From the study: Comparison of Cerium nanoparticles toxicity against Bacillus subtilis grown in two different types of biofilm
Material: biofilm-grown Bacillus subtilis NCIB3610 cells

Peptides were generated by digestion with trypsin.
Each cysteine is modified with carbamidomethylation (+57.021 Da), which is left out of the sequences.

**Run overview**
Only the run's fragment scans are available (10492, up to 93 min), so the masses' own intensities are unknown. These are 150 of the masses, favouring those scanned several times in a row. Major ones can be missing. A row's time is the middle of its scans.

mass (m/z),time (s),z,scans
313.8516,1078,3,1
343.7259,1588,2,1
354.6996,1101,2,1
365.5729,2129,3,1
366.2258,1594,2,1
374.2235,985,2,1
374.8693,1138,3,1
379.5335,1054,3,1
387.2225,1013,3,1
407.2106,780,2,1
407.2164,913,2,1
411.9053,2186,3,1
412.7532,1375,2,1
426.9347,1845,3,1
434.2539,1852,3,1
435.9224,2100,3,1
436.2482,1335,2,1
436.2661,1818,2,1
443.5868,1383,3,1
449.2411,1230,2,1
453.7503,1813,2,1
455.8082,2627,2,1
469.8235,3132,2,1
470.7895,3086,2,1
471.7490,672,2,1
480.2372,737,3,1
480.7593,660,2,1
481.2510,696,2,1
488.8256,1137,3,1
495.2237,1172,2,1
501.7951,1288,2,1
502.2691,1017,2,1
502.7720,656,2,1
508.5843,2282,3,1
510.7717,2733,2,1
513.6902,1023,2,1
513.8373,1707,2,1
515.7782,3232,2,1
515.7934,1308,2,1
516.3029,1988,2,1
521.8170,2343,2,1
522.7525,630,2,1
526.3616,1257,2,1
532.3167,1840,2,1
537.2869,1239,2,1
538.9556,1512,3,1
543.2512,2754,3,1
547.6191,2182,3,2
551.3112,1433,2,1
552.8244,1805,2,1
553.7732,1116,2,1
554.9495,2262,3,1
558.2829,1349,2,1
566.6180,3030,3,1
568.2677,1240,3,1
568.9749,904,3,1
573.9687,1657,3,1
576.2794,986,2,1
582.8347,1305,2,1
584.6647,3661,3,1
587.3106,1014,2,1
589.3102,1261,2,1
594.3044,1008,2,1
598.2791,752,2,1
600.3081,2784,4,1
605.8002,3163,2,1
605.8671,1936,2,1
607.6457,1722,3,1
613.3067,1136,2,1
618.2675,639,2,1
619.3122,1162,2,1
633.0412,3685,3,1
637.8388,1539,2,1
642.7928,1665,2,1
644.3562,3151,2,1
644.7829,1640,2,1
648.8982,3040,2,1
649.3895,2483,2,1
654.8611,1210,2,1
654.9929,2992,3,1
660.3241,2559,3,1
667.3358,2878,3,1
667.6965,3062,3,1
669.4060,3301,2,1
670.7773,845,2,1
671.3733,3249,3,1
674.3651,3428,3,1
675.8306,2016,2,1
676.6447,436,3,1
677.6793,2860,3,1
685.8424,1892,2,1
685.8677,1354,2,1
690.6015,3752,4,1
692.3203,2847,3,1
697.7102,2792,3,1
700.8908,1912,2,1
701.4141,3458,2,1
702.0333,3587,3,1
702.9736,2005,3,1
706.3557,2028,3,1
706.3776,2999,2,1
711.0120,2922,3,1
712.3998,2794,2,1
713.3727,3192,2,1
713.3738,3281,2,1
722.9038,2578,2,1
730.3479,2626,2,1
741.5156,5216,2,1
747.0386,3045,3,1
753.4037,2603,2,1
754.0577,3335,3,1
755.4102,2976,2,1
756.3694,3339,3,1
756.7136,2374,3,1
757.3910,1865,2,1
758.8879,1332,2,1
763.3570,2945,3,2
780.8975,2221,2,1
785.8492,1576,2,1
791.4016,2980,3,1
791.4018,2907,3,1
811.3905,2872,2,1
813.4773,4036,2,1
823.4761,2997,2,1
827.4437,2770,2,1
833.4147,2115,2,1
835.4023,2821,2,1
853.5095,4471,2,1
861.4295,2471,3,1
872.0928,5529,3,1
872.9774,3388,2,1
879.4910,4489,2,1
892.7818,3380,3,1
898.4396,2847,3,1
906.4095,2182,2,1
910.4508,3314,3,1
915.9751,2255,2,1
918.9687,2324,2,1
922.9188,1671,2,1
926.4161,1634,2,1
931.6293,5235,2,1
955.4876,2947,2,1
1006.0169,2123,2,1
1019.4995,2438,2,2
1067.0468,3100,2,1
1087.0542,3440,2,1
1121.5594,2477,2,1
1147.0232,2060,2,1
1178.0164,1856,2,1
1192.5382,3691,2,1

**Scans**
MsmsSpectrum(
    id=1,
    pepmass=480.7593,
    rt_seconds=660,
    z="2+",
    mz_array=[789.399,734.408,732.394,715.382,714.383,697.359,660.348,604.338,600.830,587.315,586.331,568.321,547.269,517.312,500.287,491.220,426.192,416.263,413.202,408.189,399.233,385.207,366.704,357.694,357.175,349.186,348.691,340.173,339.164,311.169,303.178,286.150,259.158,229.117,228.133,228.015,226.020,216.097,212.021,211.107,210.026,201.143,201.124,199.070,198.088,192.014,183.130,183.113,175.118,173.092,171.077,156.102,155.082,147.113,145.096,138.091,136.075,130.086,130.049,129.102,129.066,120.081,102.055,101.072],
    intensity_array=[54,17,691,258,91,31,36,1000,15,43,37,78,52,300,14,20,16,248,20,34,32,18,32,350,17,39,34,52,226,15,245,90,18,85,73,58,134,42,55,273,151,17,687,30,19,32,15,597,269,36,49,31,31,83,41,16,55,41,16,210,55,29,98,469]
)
Peaks accounted for: y1 +R 175.118, y2 +Q 303.178, y3 +L 416.263, y4 +T 517.312, y4²⁺ 259.158, y5 +S 604.338, y6 +Q 732.394, y6²⁺ 366.704, b2 +EV 229.117, b3 +Q 357.175, y2-NH3 286.150, y3-NH3 399.233, y4-NH3 500.287, y5-H2O 586.331, y5-NH3 587.315, y6-H2O 714.383, y6-NH3 715.382, y6-H2O²⁺ 357.694, b2-H2O 211.107, b3-H2O 339.164, b4-H2O 426.192, a1 102.055, a2 201.124, internal-QS-H2O 198.088, internal-QS 216.097, internal-VQ 228.133, imm(Q) 101.072
Call: EVQSTLQR
Probability: 99%

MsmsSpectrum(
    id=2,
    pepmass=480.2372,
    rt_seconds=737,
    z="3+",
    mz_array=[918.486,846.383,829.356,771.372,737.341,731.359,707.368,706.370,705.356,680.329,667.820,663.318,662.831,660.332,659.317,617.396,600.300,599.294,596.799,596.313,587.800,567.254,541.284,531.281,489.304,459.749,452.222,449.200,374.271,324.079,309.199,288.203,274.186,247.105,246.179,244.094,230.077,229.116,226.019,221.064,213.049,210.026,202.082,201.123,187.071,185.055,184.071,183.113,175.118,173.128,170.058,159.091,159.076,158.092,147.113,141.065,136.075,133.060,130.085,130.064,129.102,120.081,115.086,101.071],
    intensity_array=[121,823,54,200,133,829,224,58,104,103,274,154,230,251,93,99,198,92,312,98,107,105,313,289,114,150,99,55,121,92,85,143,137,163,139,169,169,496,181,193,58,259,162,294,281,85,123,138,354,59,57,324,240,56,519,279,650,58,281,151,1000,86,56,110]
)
Peaks accounted for: y1 +K 147.113, y2 +V 246.179, y3 +K 374.271, y4 +D 489.304, y5 +K 617.396, y5²⁺ 309.199, y7 +WD 918.486, y7²⁺ 459.749, y8²⁺ +Y 541.284, y10²⁺ +DQ 662.831, b2 +ND 230.077, y1-H2O 129.102, y1-NH3 130.085, y9-H2O²⁺ 596.313, y9-NH3²⁺ 596.799, b2-NH3 213.049, a2 202.082, imm(Q) 101.071, imm(Y) 136.075, imm(W) 159.091
Call: NDQYWDKDKVK
Probability: 99%

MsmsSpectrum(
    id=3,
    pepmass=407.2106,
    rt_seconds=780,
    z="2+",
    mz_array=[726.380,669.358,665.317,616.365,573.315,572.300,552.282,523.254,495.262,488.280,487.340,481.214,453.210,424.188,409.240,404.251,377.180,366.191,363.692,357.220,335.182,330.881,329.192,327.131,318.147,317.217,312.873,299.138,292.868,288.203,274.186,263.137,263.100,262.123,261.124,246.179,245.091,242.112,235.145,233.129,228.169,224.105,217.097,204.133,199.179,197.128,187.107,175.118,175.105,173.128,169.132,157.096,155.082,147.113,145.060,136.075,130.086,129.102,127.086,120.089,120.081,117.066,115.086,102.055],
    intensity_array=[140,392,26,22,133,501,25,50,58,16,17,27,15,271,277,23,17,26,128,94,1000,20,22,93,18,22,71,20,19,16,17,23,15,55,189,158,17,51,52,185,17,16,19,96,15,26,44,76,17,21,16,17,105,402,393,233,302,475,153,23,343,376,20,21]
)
Peaks accounted for: y1 +K 147.113, y2 +V 246.179, y3 +Y 409.240, y4 +Y 572.300, y5 +P 669.358, y5²⁺ 335.182, y6 +G 726.380, y6²⁺ 363.692, b2 +SG 145.060, b3 +P 242.112, y1-H2O 129.102, y1-NH3 130.086, y2-H2O 228.169, b3-H2O 224.105, a2 117.066, internal-GP-CO 127.086, internal-GP 155.082, internal-PY-CO 233.129, internal-YV-CO 235.145, internal-PY 261.124, internal-YV 263.137, internal-YY-CO 299.138, internal-YY 327.131, internal-PYYV 523.254, imm(Y) 136.075
Call: SGPYYVK
Probability: 99%

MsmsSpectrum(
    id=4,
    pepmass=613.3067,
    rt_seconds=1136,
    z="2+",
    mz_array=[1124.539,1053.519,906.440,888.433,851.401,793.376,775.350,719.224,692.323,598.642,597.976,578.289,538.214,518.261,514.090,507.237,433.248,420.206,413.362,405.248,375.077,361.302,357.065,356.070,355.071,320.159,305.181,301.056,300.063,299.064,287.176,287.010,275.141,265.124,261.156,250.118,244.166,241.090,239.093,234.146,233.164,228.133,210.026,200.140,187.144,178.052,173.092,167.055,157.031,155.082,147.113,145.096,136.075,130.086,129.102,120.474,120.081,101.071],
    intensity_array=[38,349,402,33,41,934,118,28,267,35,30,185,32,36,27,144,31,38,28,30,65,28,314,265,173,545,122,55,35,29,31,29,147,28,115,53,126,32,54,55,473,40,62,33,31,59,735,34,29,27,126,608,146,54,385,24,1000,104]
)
Peaks accounted for: y1 +K 147.113, y2 +S 234.146, y3 +A 305.181, y4 +D 420.206, y5 +S 507.237, y6 +A 578.289, y7 +N 692.323, y8 +T 793.376, y9 +I 906.440, y10 +F 1053.519, y11 +A 1124.539, b2 +TA 173.092, b3 +F 320.159, b4 +I 433.248, y1-H2O 129.102, y1-NH3 130.086, y3-H2O 287.176, y8-H2O 775.350, y9-H2O 888.433, y10-H2O²⁺ 518.261, b2-H2O 155.082, a2 145.096, a4 405.248, imm(F) 120.081
Call: TAFITNASDASK
Probability: 99%

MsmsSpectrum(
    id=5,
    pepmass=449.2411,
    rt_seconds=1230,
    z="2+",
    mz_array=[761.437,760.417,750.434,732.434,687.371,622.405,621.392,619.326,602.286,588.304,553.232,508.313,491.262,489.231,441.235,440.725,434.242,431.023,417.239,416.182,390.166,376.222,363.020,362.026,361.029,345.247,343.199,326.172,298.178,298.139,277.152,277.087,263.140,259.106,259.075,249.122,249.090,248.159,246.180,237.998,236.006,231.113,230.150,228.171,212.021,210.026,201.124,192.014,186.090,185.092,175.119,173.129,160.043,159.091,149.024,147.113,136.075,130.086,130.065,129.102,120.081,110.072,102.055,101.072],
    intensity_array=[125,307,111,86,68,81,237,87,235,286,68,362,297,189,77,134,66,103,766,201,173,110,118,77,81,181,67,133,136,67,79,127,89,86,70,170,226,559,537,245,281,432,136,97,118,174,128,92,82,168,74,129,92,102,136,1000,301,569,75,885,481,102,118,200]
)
Peaks accounted for: y1 +K 147.113, y2 +V 246.180, y3 +V 345.247, y4 +Y 508.313, y5 +I 621.392, y6 +Q[Deamidated] 750.434, b2 +M[Oxidation]Q[Deamidated] 277.087, b3 +I 390.166, b4 +Y 553.232, y1-H2O 129.102, y1-NH3 130.086, y2-H2O 228.171, b2-H2O 259.075, b4-CH4SO 489.231, b5-CH4SO 588.304, b6-CH4SO 687.371, a2 249.090, prec-CH4SO²⁺ 417.239, prec-NH3²⁺ 440.725, internal-IYV 376.222, imm(Y) 136.075
Call: M[Oxidation]Q[Deamidated]IYVVK
Probability: 99%

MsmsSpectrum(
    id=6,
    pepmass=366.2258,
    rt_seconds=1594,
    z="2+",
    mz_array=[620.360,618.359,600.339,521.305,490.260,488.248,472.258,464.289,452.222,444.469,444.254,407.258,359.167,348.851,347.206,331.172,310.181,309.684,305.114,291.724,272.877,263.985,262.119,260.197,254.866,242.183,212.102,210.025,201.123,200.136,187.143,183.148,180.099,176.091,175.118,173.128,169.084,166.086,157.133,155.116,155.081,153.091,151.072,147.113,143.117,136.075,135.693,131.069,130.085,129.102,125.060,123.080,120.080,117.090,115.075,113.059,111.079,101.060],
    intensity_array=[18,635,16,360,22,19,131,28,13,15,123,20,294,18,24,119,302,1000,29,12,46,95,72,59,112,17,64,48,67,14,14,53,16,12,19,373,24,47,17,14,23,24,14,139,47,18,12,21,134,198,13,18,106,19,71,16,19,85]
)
Peaks accounted for: y1 +K 147.113, y2 +I 260.197, y3 +F 407.258, y4 +G 464.289, y5 +G 521.305, y6 +P 618.359, y6²⁺ 309.684, b5 472.258, y1-H2O 129.102, y1-NH3 130.085, a2 183.148, internal-PG 155.081, internal-PGG 212.102, internal-GGF 262.119, imm(F) 120.080
Call: IPGGFIK
Probability: 99%

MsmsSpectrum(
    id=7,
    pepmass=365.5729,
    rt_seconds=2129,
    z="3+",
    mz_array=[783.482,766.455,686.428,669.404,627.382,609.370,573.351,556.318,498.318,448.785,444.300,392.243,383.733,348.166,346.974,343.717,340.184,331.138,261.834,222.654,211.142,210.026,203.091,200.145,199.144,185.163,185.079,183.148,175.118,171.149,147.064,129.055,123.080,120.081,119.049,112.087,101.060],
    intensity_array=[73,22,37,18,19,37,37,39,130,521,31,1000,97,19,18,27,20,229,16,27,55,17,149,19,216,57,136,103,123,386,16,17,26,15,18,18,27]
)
Peaks accounted for: y1 +R 175.118, y3 +LR 444.300, y3²⁺ 222.654, y4 +E 573.351, y5 +I 686.428, y5²⁺ 343.717, y6 +P 783.482, y6²⁺ 392.243, y6³⁺ 261.834, y7²⁺ +I 448.785, y8²⁺ +V 498.318, b2 +VV 199.144, y4-NH3 556.318, y5-NH3 669.404, y6-NH3 766.455, y6-NH3²⁺ 383.733, a2 171.149, internal-IP-CO 183.148, internal-IP 211.142, internal-PIE 340.184, internal-PIELR 609.370, imm(R-NH3) 112.087, b2 iso1 200.145
Call: VVIPIELRR
Probability: 99%

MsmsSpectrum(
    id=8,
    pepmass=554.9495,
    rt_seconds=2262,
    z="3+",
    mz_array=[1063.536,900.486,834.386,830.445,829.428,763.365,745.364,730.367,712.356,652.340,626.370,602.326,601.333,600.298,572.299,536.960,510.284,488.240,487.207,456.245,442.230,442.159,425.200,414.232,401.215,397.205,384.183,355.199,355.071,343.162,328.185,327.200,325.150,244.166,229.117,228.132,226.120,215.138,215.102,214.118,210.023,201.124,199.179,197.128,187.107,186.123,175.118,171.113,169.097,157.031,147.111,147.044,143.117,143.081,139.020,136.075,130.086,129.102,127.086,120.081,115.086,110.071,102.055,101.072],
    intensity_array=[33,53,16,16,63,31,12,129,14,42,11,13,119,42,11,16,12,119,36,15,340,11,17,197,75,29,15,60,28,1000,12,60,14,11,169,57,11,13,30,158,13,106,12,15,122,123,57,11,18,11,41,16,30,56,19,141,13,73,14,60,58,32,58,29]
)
Peaks accounted for: y1 +R 175.118, y3 +PE 401.215, y4 +S 488.240, y5 +L 601.333, y6 +E 730.367, y7 +V 829.428, y8 +A 900.486, y9 +Y 1063.536, b2 +AA 143.081, b6 487.207, b7 +I 600.298, b8 +Y 763.365, b9 +A 834.386, y3-NH3 384.183, y6-H2O 712.356, y8-NH3²⁺ 442.230, b8-H2O 745.364, a2 115.086, a7 572.299, imm(E) 102.055, imm(Y) 136.075
Call: AAGATDIYAVELSPER
Probability: 99%

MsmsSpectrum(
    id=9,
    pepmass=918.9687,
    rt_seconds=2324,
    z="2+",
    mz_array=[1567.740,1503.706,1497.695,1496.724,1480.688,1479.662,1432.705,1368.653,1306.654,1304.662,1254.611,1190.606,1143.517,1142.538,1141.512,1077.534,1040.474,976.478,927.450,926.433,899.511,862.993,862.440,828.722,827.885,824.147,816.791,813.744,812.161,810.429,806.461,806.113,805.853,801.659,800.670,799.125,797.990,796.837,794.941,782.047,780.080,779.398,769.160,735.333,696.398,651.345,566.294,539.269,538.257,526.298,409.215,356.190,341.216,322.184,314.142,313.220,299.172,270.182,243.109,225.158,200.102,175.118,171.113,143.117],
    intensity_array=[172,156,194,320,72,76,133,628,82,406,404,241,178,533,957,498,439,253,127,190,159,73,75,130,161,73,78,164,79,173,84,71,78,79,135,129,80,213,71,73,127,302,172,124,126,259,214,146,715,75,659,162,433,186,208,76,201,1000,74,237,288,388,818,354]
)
Peaks accounted for: y1 +R 175.118, y2 +F 322.184, y3 +S 409.215, y4 +E 538.257, y5 +I 651.345, y6 +Q 779.398, y7 +M[Oxidation] 926.433, y8 +N 1040.474, y9 +T 1141.512, y10 +L 1254.611, y11 +N 1368.653, y12 +Q 1496.724, y13 +A 1567.740, b2 +GI 171.113, b3 +V 270.182, b4 +A 341.216, b7 +QNL 696.398, y7-CH4SO 862.440, y8-CH4SO 976.478, y10-CH4SO 1190.606, y12-CH4SO 1432.705, y12-NH3 1479.662, b6-NH3 566.294, a2 143.117, a4 313.220, internal-AQ 200.102, internal-QN 243.109, internal-VAQ 299.172, internal-AQN 314.142, internal-QNL 356.190
Call: GIVAQNLTNM[Oxidation]QIESFR
Probability: 99%

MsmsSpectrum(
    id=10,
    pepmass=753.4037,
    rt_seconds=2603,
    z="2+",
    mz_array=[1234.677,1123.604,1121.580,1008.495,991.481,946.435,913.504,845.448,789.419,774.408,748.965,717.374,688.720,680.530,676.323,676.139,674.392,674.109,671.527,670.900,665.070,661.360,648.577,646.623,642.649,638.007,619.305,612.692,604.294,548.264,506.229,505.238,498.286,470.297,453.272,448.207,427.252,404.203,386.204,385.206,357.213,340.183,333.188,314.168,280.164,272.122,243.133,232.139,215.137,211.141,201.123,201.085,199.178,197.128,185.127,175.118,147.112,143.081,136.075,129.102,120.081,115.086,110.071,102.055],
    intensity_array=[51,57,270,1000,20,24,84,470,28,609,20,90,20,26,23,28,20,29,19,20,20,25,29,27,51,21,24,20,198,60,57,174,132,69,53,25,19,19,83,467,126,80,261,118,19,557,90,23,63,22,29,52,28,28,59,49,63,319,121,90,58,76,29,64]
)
Peaks accounted for: y1 +R 175.118, y2 +G 232.139, y3 +T 333.188, y4 +D 448.207, y5 +G 505.238, y6 +V 604.294, y7 +I 717.374, y8 +G 774.408, y9 +A 845.448, y10 +Y 1008.495, y11 +I 1121.580, y12 +L 1234.677, b2 +AA 143.081, b3 +E 272.122, b4 +L 385.206, b5 +I 498.286, b6 +Y 661.360, b8 +AG 789.419, y10-NH3 991.481, a2 115.086, a4 357.213, a5 470.297, internal-AE 201.085, internal-EL-CO 215.137, internal-EL 243.133, internal-AEL 314.168, internal-AELI 427.252, imm(E) 102.055, imm(Y) 136.075
Call: AAELIYAGIVGDTGR
Probability: 99%

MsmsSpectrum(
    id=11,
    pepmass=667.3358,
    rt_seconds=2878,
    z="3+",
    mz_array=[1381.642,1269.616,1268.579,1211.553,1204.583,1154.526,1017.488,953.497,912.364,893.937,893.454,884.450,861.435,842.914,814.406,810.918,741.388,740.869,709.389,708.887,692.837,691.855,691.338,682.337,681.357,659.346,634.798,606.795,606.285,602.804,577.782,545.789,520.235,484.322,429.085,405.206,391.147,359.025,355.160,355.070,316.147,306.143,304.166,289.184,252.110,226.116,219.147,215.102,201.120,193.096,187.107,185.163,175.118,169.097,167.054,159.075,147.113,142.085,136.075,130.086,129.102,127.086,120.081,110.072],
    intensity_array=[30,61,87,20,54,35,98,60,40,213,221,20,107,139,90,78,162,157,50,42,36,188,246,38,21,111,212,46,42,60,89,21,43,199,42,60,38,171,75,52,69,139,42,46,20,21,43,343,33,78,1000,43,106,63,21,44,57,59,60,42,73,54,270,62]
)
Peaks accounted for: y1 +R 175.118, y4 +PLV 484.322, y9 1017.488, y10²⁺ +H 577.782, y11 +G 1211.553, y11²⁺ 606.285, y12 +G 1268.579, y12²⁺ 634.798, y13²⁺ +L 691.338, y14²⁺ +V 740.869, y15²⁺ +F 814.406, y16²⁺ +G 842.914, y17²⁺ +T 893.454, b2 +DV 215.102, b3 +T 316.147, b5 +GF 520.235, y9-CH4SO 953.497, y12-CH4SO²⁺ 602.804, y13-H2O²⁺ 682.337, y16-CH4SO²⁺ 810.918, y17-H2O²⁺ 884.450, b4-H2O 355.160, a2 187.107, internal-TG 159.075, internal-VT 201.120, internal-TGF 306.143, internal-VTGF 405.206, imm(H) 110.072, imm(F) 120.081
Call: DVTGFVLGGHGDDM[Oxidation]VPLVR
Probability: 99%

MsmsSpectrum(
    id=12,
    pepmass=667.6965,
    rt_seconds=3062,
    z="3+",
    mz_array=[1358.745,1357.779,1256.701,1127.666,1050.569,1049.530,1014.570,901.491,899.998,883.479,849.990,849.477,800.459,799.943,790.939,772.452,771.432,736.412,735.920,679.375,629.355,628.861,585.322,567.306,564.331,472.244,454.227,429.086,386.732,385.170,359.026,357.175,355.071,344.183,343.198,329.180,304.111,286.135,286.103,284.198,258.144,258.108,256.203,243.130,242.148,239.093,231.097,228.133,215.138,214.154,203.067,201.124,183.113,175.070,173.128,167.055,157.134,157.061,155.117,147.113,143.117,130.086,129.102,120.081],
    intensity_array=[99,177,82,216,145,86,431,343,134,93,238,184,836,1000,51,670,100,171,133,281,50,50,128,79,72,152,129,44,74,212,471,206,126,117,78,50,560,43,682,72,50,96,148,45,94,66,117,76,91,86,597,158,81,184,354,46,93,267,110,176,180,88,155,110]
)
Peaks accounted for: y1 +K 147.113, y7 772.452, y7²⁺ 386.732, y8 +E 901.491, y9 +L 1014.570, y10 +I 1127.666, y10²⁺ 564.331, y11 +E 1256.701, y11²⁺ 628.861, y12 +T 1357.779, y12²⁺ 679.375, y13²⁺ +I 735.920, y14²⁺ +A 771.432, y15²⁺ +G 799.943, y16²⁺ +V 849.477, y17²⁺ +T 899.998, b2 +SD 203.067, b3 +T 304.111, y1-H2O 129.102, y1-NH3 130.086, y2-NH3 201.124, y8-H2O 883.479, y15-H2O²⁺ 790.939, b3-H2O 286.103, b4-H2O 385.170, a2 175.070, internal-IT 215.138, internal-VGA 228.133, internal-TE 231.097, internal-GAI 242.148, internal-EI 243.130, internal-KE 258.144, internal-TVGA 329.180
Call: SDTVGAITEILEPVKETAK
Probability: 99%

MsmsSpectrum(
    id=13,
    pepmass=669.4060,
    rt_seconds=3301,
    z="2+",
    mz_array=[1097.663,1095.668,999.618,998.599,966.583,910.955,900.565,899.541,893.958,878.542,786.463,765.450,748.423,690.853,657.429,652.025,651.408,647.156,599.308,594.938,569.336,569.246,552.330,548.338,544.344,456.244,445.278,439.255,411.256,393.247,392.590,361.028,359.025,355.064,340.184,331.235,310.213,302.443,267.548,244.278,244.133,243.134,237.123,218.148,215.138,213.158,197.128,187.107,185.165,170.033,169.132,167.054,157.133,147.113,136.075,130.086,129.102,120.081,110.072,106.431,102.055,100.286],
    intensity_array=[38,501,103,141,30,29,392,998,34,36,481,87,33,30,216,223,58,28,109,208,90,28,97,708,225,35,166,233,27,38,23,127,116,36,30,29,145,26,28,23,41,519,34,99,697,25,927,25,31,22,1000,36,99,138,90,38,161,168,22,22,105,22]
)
Peaks accounted for: y1 +K 147.113, y2 +A 218.148, y3 +I 331.235, y4 +N 445.278, y5 +V 544.344, y6 +I 657.429, y7 +E 786.463, y8 +I 899.541, y10 +PV 1095.668, y10²⁺ 548.338, b2 +IE 243.134, b3 +P 340.184, b4 +V 439.255, b5 +I 552.330, y1-H2O 129.102, y1-NH3 130.086, a2 215.138, a4 411.256, internal-PV-CO 169.132, internal-VI-CO 185.165, internal-PV 197.128, internal-VI 213.158, internal-PVI 310.213, internal-EIVN 456.244, internal-PVIEIV 651.408, imm(E) 102.055
Call: IEPVIEIVNIAK
Probability: 99%

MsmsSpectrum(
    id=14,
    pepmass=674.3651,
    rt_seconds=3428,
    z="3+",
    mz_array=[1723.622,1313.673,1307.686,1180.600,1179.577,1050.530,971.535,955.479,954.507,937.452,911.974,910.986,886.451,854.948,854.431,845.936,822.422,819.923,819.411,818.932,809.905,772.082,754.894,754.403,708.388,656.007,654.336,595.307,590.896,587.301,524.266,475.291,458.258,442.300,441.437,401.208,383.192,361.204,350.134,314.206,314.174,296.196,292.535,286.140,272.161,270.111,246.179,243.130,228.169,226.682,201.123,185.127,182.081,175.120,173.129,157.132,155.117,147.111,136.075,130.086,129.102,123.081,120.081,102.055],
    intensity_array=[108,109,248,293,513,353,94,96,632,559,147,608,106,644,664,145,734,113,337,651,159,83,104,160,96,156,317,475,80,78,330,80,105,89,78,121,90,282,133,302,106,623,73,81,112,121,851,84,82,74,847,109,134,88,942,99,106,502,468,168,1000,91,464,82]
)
Peaks accounted for: y1 +K 147.111, y2 +V 246.179, y3 +D 361.204, y4 +Y 524.266, y5 +A 595.307, y6 +L 708.388, y8 +GG 822.422, y9 +D 937.452, y10 +L 1050.530, y11 +E 1179.577, y12 +K 1307.686, y12²⁺ 654.336, y14²⁺ +SI 754.403, y15²⁺ +E 818.932, y16²⁺ +A 854.431, y17²⁺ +L 910.986, y18²⁺ +S 954.507, b2 +LS 201.123, b3 +L 314.206, b9 971.535, b13 1313.673, y1-H2O 129.102, y1-NH3 130.086, y2-H2O 228.169, y15-H2O²⁺ 809.905, y16-NH3²⁺ 845.936, b3-H2O 296.196, a2 173.129, internal-LA-CO 157.132, internal-LA 185.127, internal-EL 243.130, internal-ESIK 458.258, imm(E) 102.055, imm(Y) 136.075
Call: LSLAESIKELDGGLAYDVK
Probability: 99%

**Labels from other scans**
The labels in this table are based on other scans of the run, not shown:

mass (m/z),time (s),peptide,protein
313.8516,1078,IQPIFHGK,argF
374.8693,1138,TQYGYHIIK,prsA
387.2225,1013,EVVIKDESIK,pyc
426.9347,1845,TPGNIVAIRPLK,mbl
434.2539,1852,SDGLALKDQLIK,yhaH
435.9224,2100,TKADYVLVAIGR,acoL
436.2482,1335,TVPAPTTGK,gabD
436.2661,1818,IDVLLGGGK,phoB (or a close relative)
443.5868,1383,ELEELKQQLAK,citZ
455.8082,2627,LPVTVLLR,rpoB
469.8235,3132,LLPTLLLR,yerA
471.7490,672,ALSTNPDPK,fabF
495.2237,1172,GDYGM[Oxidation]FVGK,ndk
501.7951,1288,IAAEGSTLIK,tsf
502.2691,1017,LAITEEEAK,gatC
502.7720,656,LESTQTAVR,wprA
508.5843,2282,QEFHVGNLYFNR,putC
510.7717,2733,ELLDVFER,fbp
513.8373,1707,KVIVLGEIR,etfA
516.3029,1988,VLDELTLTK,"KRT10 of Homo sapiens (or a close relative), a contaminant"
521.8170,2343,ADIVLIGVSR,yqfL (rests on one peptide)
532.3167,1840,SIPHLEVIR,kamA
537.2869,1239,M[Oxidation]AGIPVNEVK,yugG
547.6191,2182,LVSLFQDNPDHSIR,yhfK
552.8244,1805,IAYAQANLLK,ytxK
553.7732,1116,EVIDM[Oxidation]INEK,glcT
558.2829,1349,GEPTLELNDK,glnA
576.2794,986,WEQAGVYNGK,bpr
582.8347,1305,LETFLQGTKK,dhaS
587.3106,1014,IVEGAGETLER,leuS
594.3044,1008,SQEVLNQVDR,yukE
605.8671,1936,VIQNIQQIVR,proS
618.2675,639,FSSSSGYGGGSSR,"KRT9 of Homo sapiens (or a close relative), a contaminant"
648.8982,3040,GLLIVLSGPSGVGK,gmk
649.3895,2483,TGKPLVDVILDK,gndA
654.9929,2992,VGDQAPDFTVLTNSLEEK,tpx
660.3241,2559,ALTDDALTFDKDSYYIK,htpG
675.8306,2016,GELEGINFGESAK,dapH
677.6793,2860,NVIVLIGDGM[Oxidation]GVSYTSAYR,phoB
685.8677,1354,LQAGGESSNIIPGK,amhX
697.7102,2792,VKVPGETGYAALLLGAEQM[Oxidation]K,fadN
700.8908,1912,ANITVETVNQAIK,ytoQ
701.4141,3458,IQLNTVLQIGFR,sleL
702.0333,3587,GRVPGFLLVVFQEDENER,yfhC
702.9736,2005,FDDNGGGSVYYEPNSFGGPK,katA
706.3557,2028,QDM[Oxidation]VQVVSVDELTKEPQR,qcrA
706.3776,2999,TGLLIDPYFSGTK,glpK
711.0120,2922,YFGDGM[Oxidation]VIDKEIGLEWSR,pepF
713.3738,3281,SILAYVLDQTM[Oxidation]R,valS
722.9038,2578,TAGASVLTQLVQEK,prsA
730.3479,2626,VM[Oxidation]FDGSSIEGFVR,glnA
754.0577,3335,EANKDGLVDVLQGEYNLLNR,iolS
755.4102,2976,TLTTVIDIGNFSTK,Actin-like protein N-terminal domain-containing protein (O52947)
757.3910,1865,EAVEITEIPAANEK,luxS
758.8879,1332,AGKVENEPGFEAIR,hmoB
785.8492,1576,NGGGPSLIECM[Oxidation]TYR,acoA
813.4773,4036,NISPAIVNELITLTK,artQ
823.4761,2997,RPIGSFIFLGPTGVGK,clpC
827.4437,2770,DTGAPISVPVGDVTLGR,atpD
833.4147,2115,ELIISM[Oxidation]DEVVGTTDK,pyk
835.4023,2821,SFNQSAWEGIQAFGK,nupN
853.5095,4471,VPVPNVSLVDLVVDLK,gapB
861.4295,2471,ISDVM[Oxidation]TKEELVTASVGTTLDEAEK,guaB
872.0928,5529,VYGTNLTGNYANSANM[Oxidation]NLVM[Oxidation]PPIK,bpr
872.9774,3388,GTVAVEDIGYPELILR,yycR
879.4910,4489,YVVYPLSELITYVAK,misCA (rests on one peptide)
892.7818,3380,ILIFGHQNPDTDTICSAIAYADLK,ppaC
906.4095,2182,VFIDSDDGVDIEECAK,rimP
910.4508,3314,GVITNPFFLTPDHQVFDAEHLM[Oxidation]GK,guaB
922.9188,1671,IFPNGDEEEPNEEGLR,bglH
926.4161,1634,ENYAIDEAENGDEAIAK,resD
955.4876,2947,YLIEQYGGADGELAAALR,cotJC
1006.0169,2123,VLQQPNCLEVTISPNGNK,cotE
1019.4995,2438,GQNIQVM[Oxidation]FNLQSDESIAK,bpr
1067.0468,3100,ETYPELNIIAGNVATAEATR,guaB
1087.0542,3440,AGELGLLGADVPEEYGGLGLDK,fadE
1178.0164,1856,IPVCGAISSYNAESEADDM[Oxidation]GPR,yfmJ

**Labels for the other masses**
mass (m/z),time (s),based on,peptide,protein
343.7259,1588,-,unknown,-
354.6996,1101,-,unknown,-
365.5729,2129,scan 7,VVIPIELRR,abrB
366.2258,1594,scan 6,IPGGFIK,pnp
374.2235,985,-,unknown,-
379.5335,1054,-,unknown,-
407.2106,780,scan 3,SGPYYVK,wprA
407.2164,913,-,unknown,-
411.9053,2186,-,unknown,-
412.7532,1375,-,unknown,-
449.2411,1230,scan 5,M[Oxidation]Q[Deamidated]IYVVK,sleL
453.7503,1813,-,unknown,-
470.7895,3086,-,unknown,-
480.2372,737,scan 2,NDQYWDKDKVK,oppA
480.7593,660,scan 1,EVQSTLQR,atpD
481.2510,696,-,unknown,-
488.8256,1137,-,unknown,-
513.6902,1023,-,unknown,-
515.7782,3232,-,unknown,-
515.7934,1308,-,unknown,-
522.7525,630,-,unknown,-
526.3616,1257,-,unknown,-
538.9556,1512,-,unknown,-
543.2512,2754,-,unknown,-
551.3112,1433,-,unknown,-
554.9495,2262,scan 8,AAGATDIYAVELSPER,bdhA
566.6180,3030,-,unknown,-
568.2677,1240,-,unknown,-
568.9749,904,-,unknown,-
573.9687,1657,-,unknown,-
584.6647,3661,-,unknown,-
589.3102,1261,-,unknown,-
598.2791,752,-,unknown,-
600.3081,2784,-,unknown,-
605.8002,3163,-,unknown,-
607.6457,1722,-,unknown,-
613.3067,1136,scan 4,TAFITNASDASK,lytC
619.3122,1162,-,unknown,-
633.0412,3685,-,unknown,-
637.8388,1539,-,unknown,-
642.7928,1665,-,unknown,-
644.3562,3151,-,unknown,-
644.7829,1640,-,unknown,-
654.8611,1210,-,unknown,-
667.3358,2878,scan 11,DVTGFVLGGHGDDM[Oxidation]VPLVR,mdh
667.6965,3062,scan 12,SDTVGAITEILEPVKETAK,yjlC
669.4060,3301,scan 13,IEPVIEIVNIAK,pepT
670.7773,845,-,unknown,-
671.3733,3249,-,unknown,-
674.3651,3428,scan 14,LSLAESIKELDGGLAYDVK,appA
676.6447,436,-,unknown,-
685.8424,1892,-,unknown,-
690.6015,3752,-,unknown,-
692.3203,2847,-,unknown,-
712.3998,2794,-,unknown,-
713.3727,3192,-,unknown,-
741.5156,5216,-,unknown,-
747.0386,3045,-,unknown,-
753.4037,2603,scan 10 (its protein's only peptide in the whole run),AAELIYAGIVGDTGR,nrnA (rests on one peptide)
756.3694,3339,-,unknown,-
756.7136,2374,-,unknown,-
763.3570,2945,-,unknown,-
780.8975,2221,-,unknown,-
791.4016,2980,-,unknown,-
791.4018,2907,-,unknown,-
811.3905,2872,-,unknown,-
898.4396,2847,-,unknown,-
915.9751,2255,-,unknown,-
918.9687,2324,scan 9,GIVAQNLTNM[Oxidation]QIESFR,sdhA
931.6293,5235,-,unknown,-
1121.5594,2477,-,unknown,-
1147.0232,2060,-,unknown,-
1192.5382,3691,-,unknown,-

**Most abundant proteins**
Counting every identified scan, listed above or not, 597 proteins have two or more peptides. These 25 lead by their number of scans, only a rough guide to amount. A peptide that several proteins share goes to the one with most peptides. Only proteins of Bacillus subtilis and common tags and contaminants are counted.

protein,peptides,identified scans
"Cell wall-associated protease (wprA, P54423)",81,134
"Bacillopeptidase F (bpr, P16397)",57,88
"Elongation factor Tu (tuf, P33166)",40,78
"Oligopeptide-binding protein OppA (oppA, P24141)",47,72
"Pyruvate carboxylase (pyc, Q9KWU4)",49,63
"Lysozyme C (LYZ, P00698, Gallus gallus), a common contaminant",22,62
"Putative aldehyde dehydrogenase DhaS (dhaS, O34660)",39,60
"Cortical fragment-lytic enzyme (sleL, P37531)",31,57
"Phosphoenolpyruvate carboxykinase (ATP) (pckA, P54418)",36,55
"ATP synthase subunit alpha (atpA, P37808)",34,50
"Chaperonin GroEL (groEL, P28598)",35,49
"Probable acyl-CoA dehydrogenase (fadE, O32176)",35,48
"Vegetative catalase (katA, P26901)",31,47
"Negative regulator of genetic competence ClpC/MecB (clpC, P37571)",36,44
"2-oxoglutarate dehydrogenase E1 component (odhA, P23129)",30,42
"Enolase (eno, P37869)",29,42
"ATP synthase subunit beta (atpD, P37809)",29,40
"Small ribosomal subunit protein bS1 homolog (ypfD, P38494)",26,39
"Dihydrolipoyllysine-residue succinyltransferase component of 2-oxoglutarate dehydrogenase complex (odhB, P16263)",26,39
"DNA-directed RNA polymerase subunit beta' (rpoC, P37871)",33,38
"Inosine-5'-monophosphate dehydrogenase (guaB, P21879)",30,37
"DNA-directed RNA polymerase subunit beta (rpoB, P37870)",34,36
"1-pyrroline-5-carboxylate dehydrogenase 2 (putC, P94391)",27,36
"Citrate synthase 2 (citZ, P39120)",22,34
"Alkyl hydroperoxide reductase C (ahpC, P80239)",21,33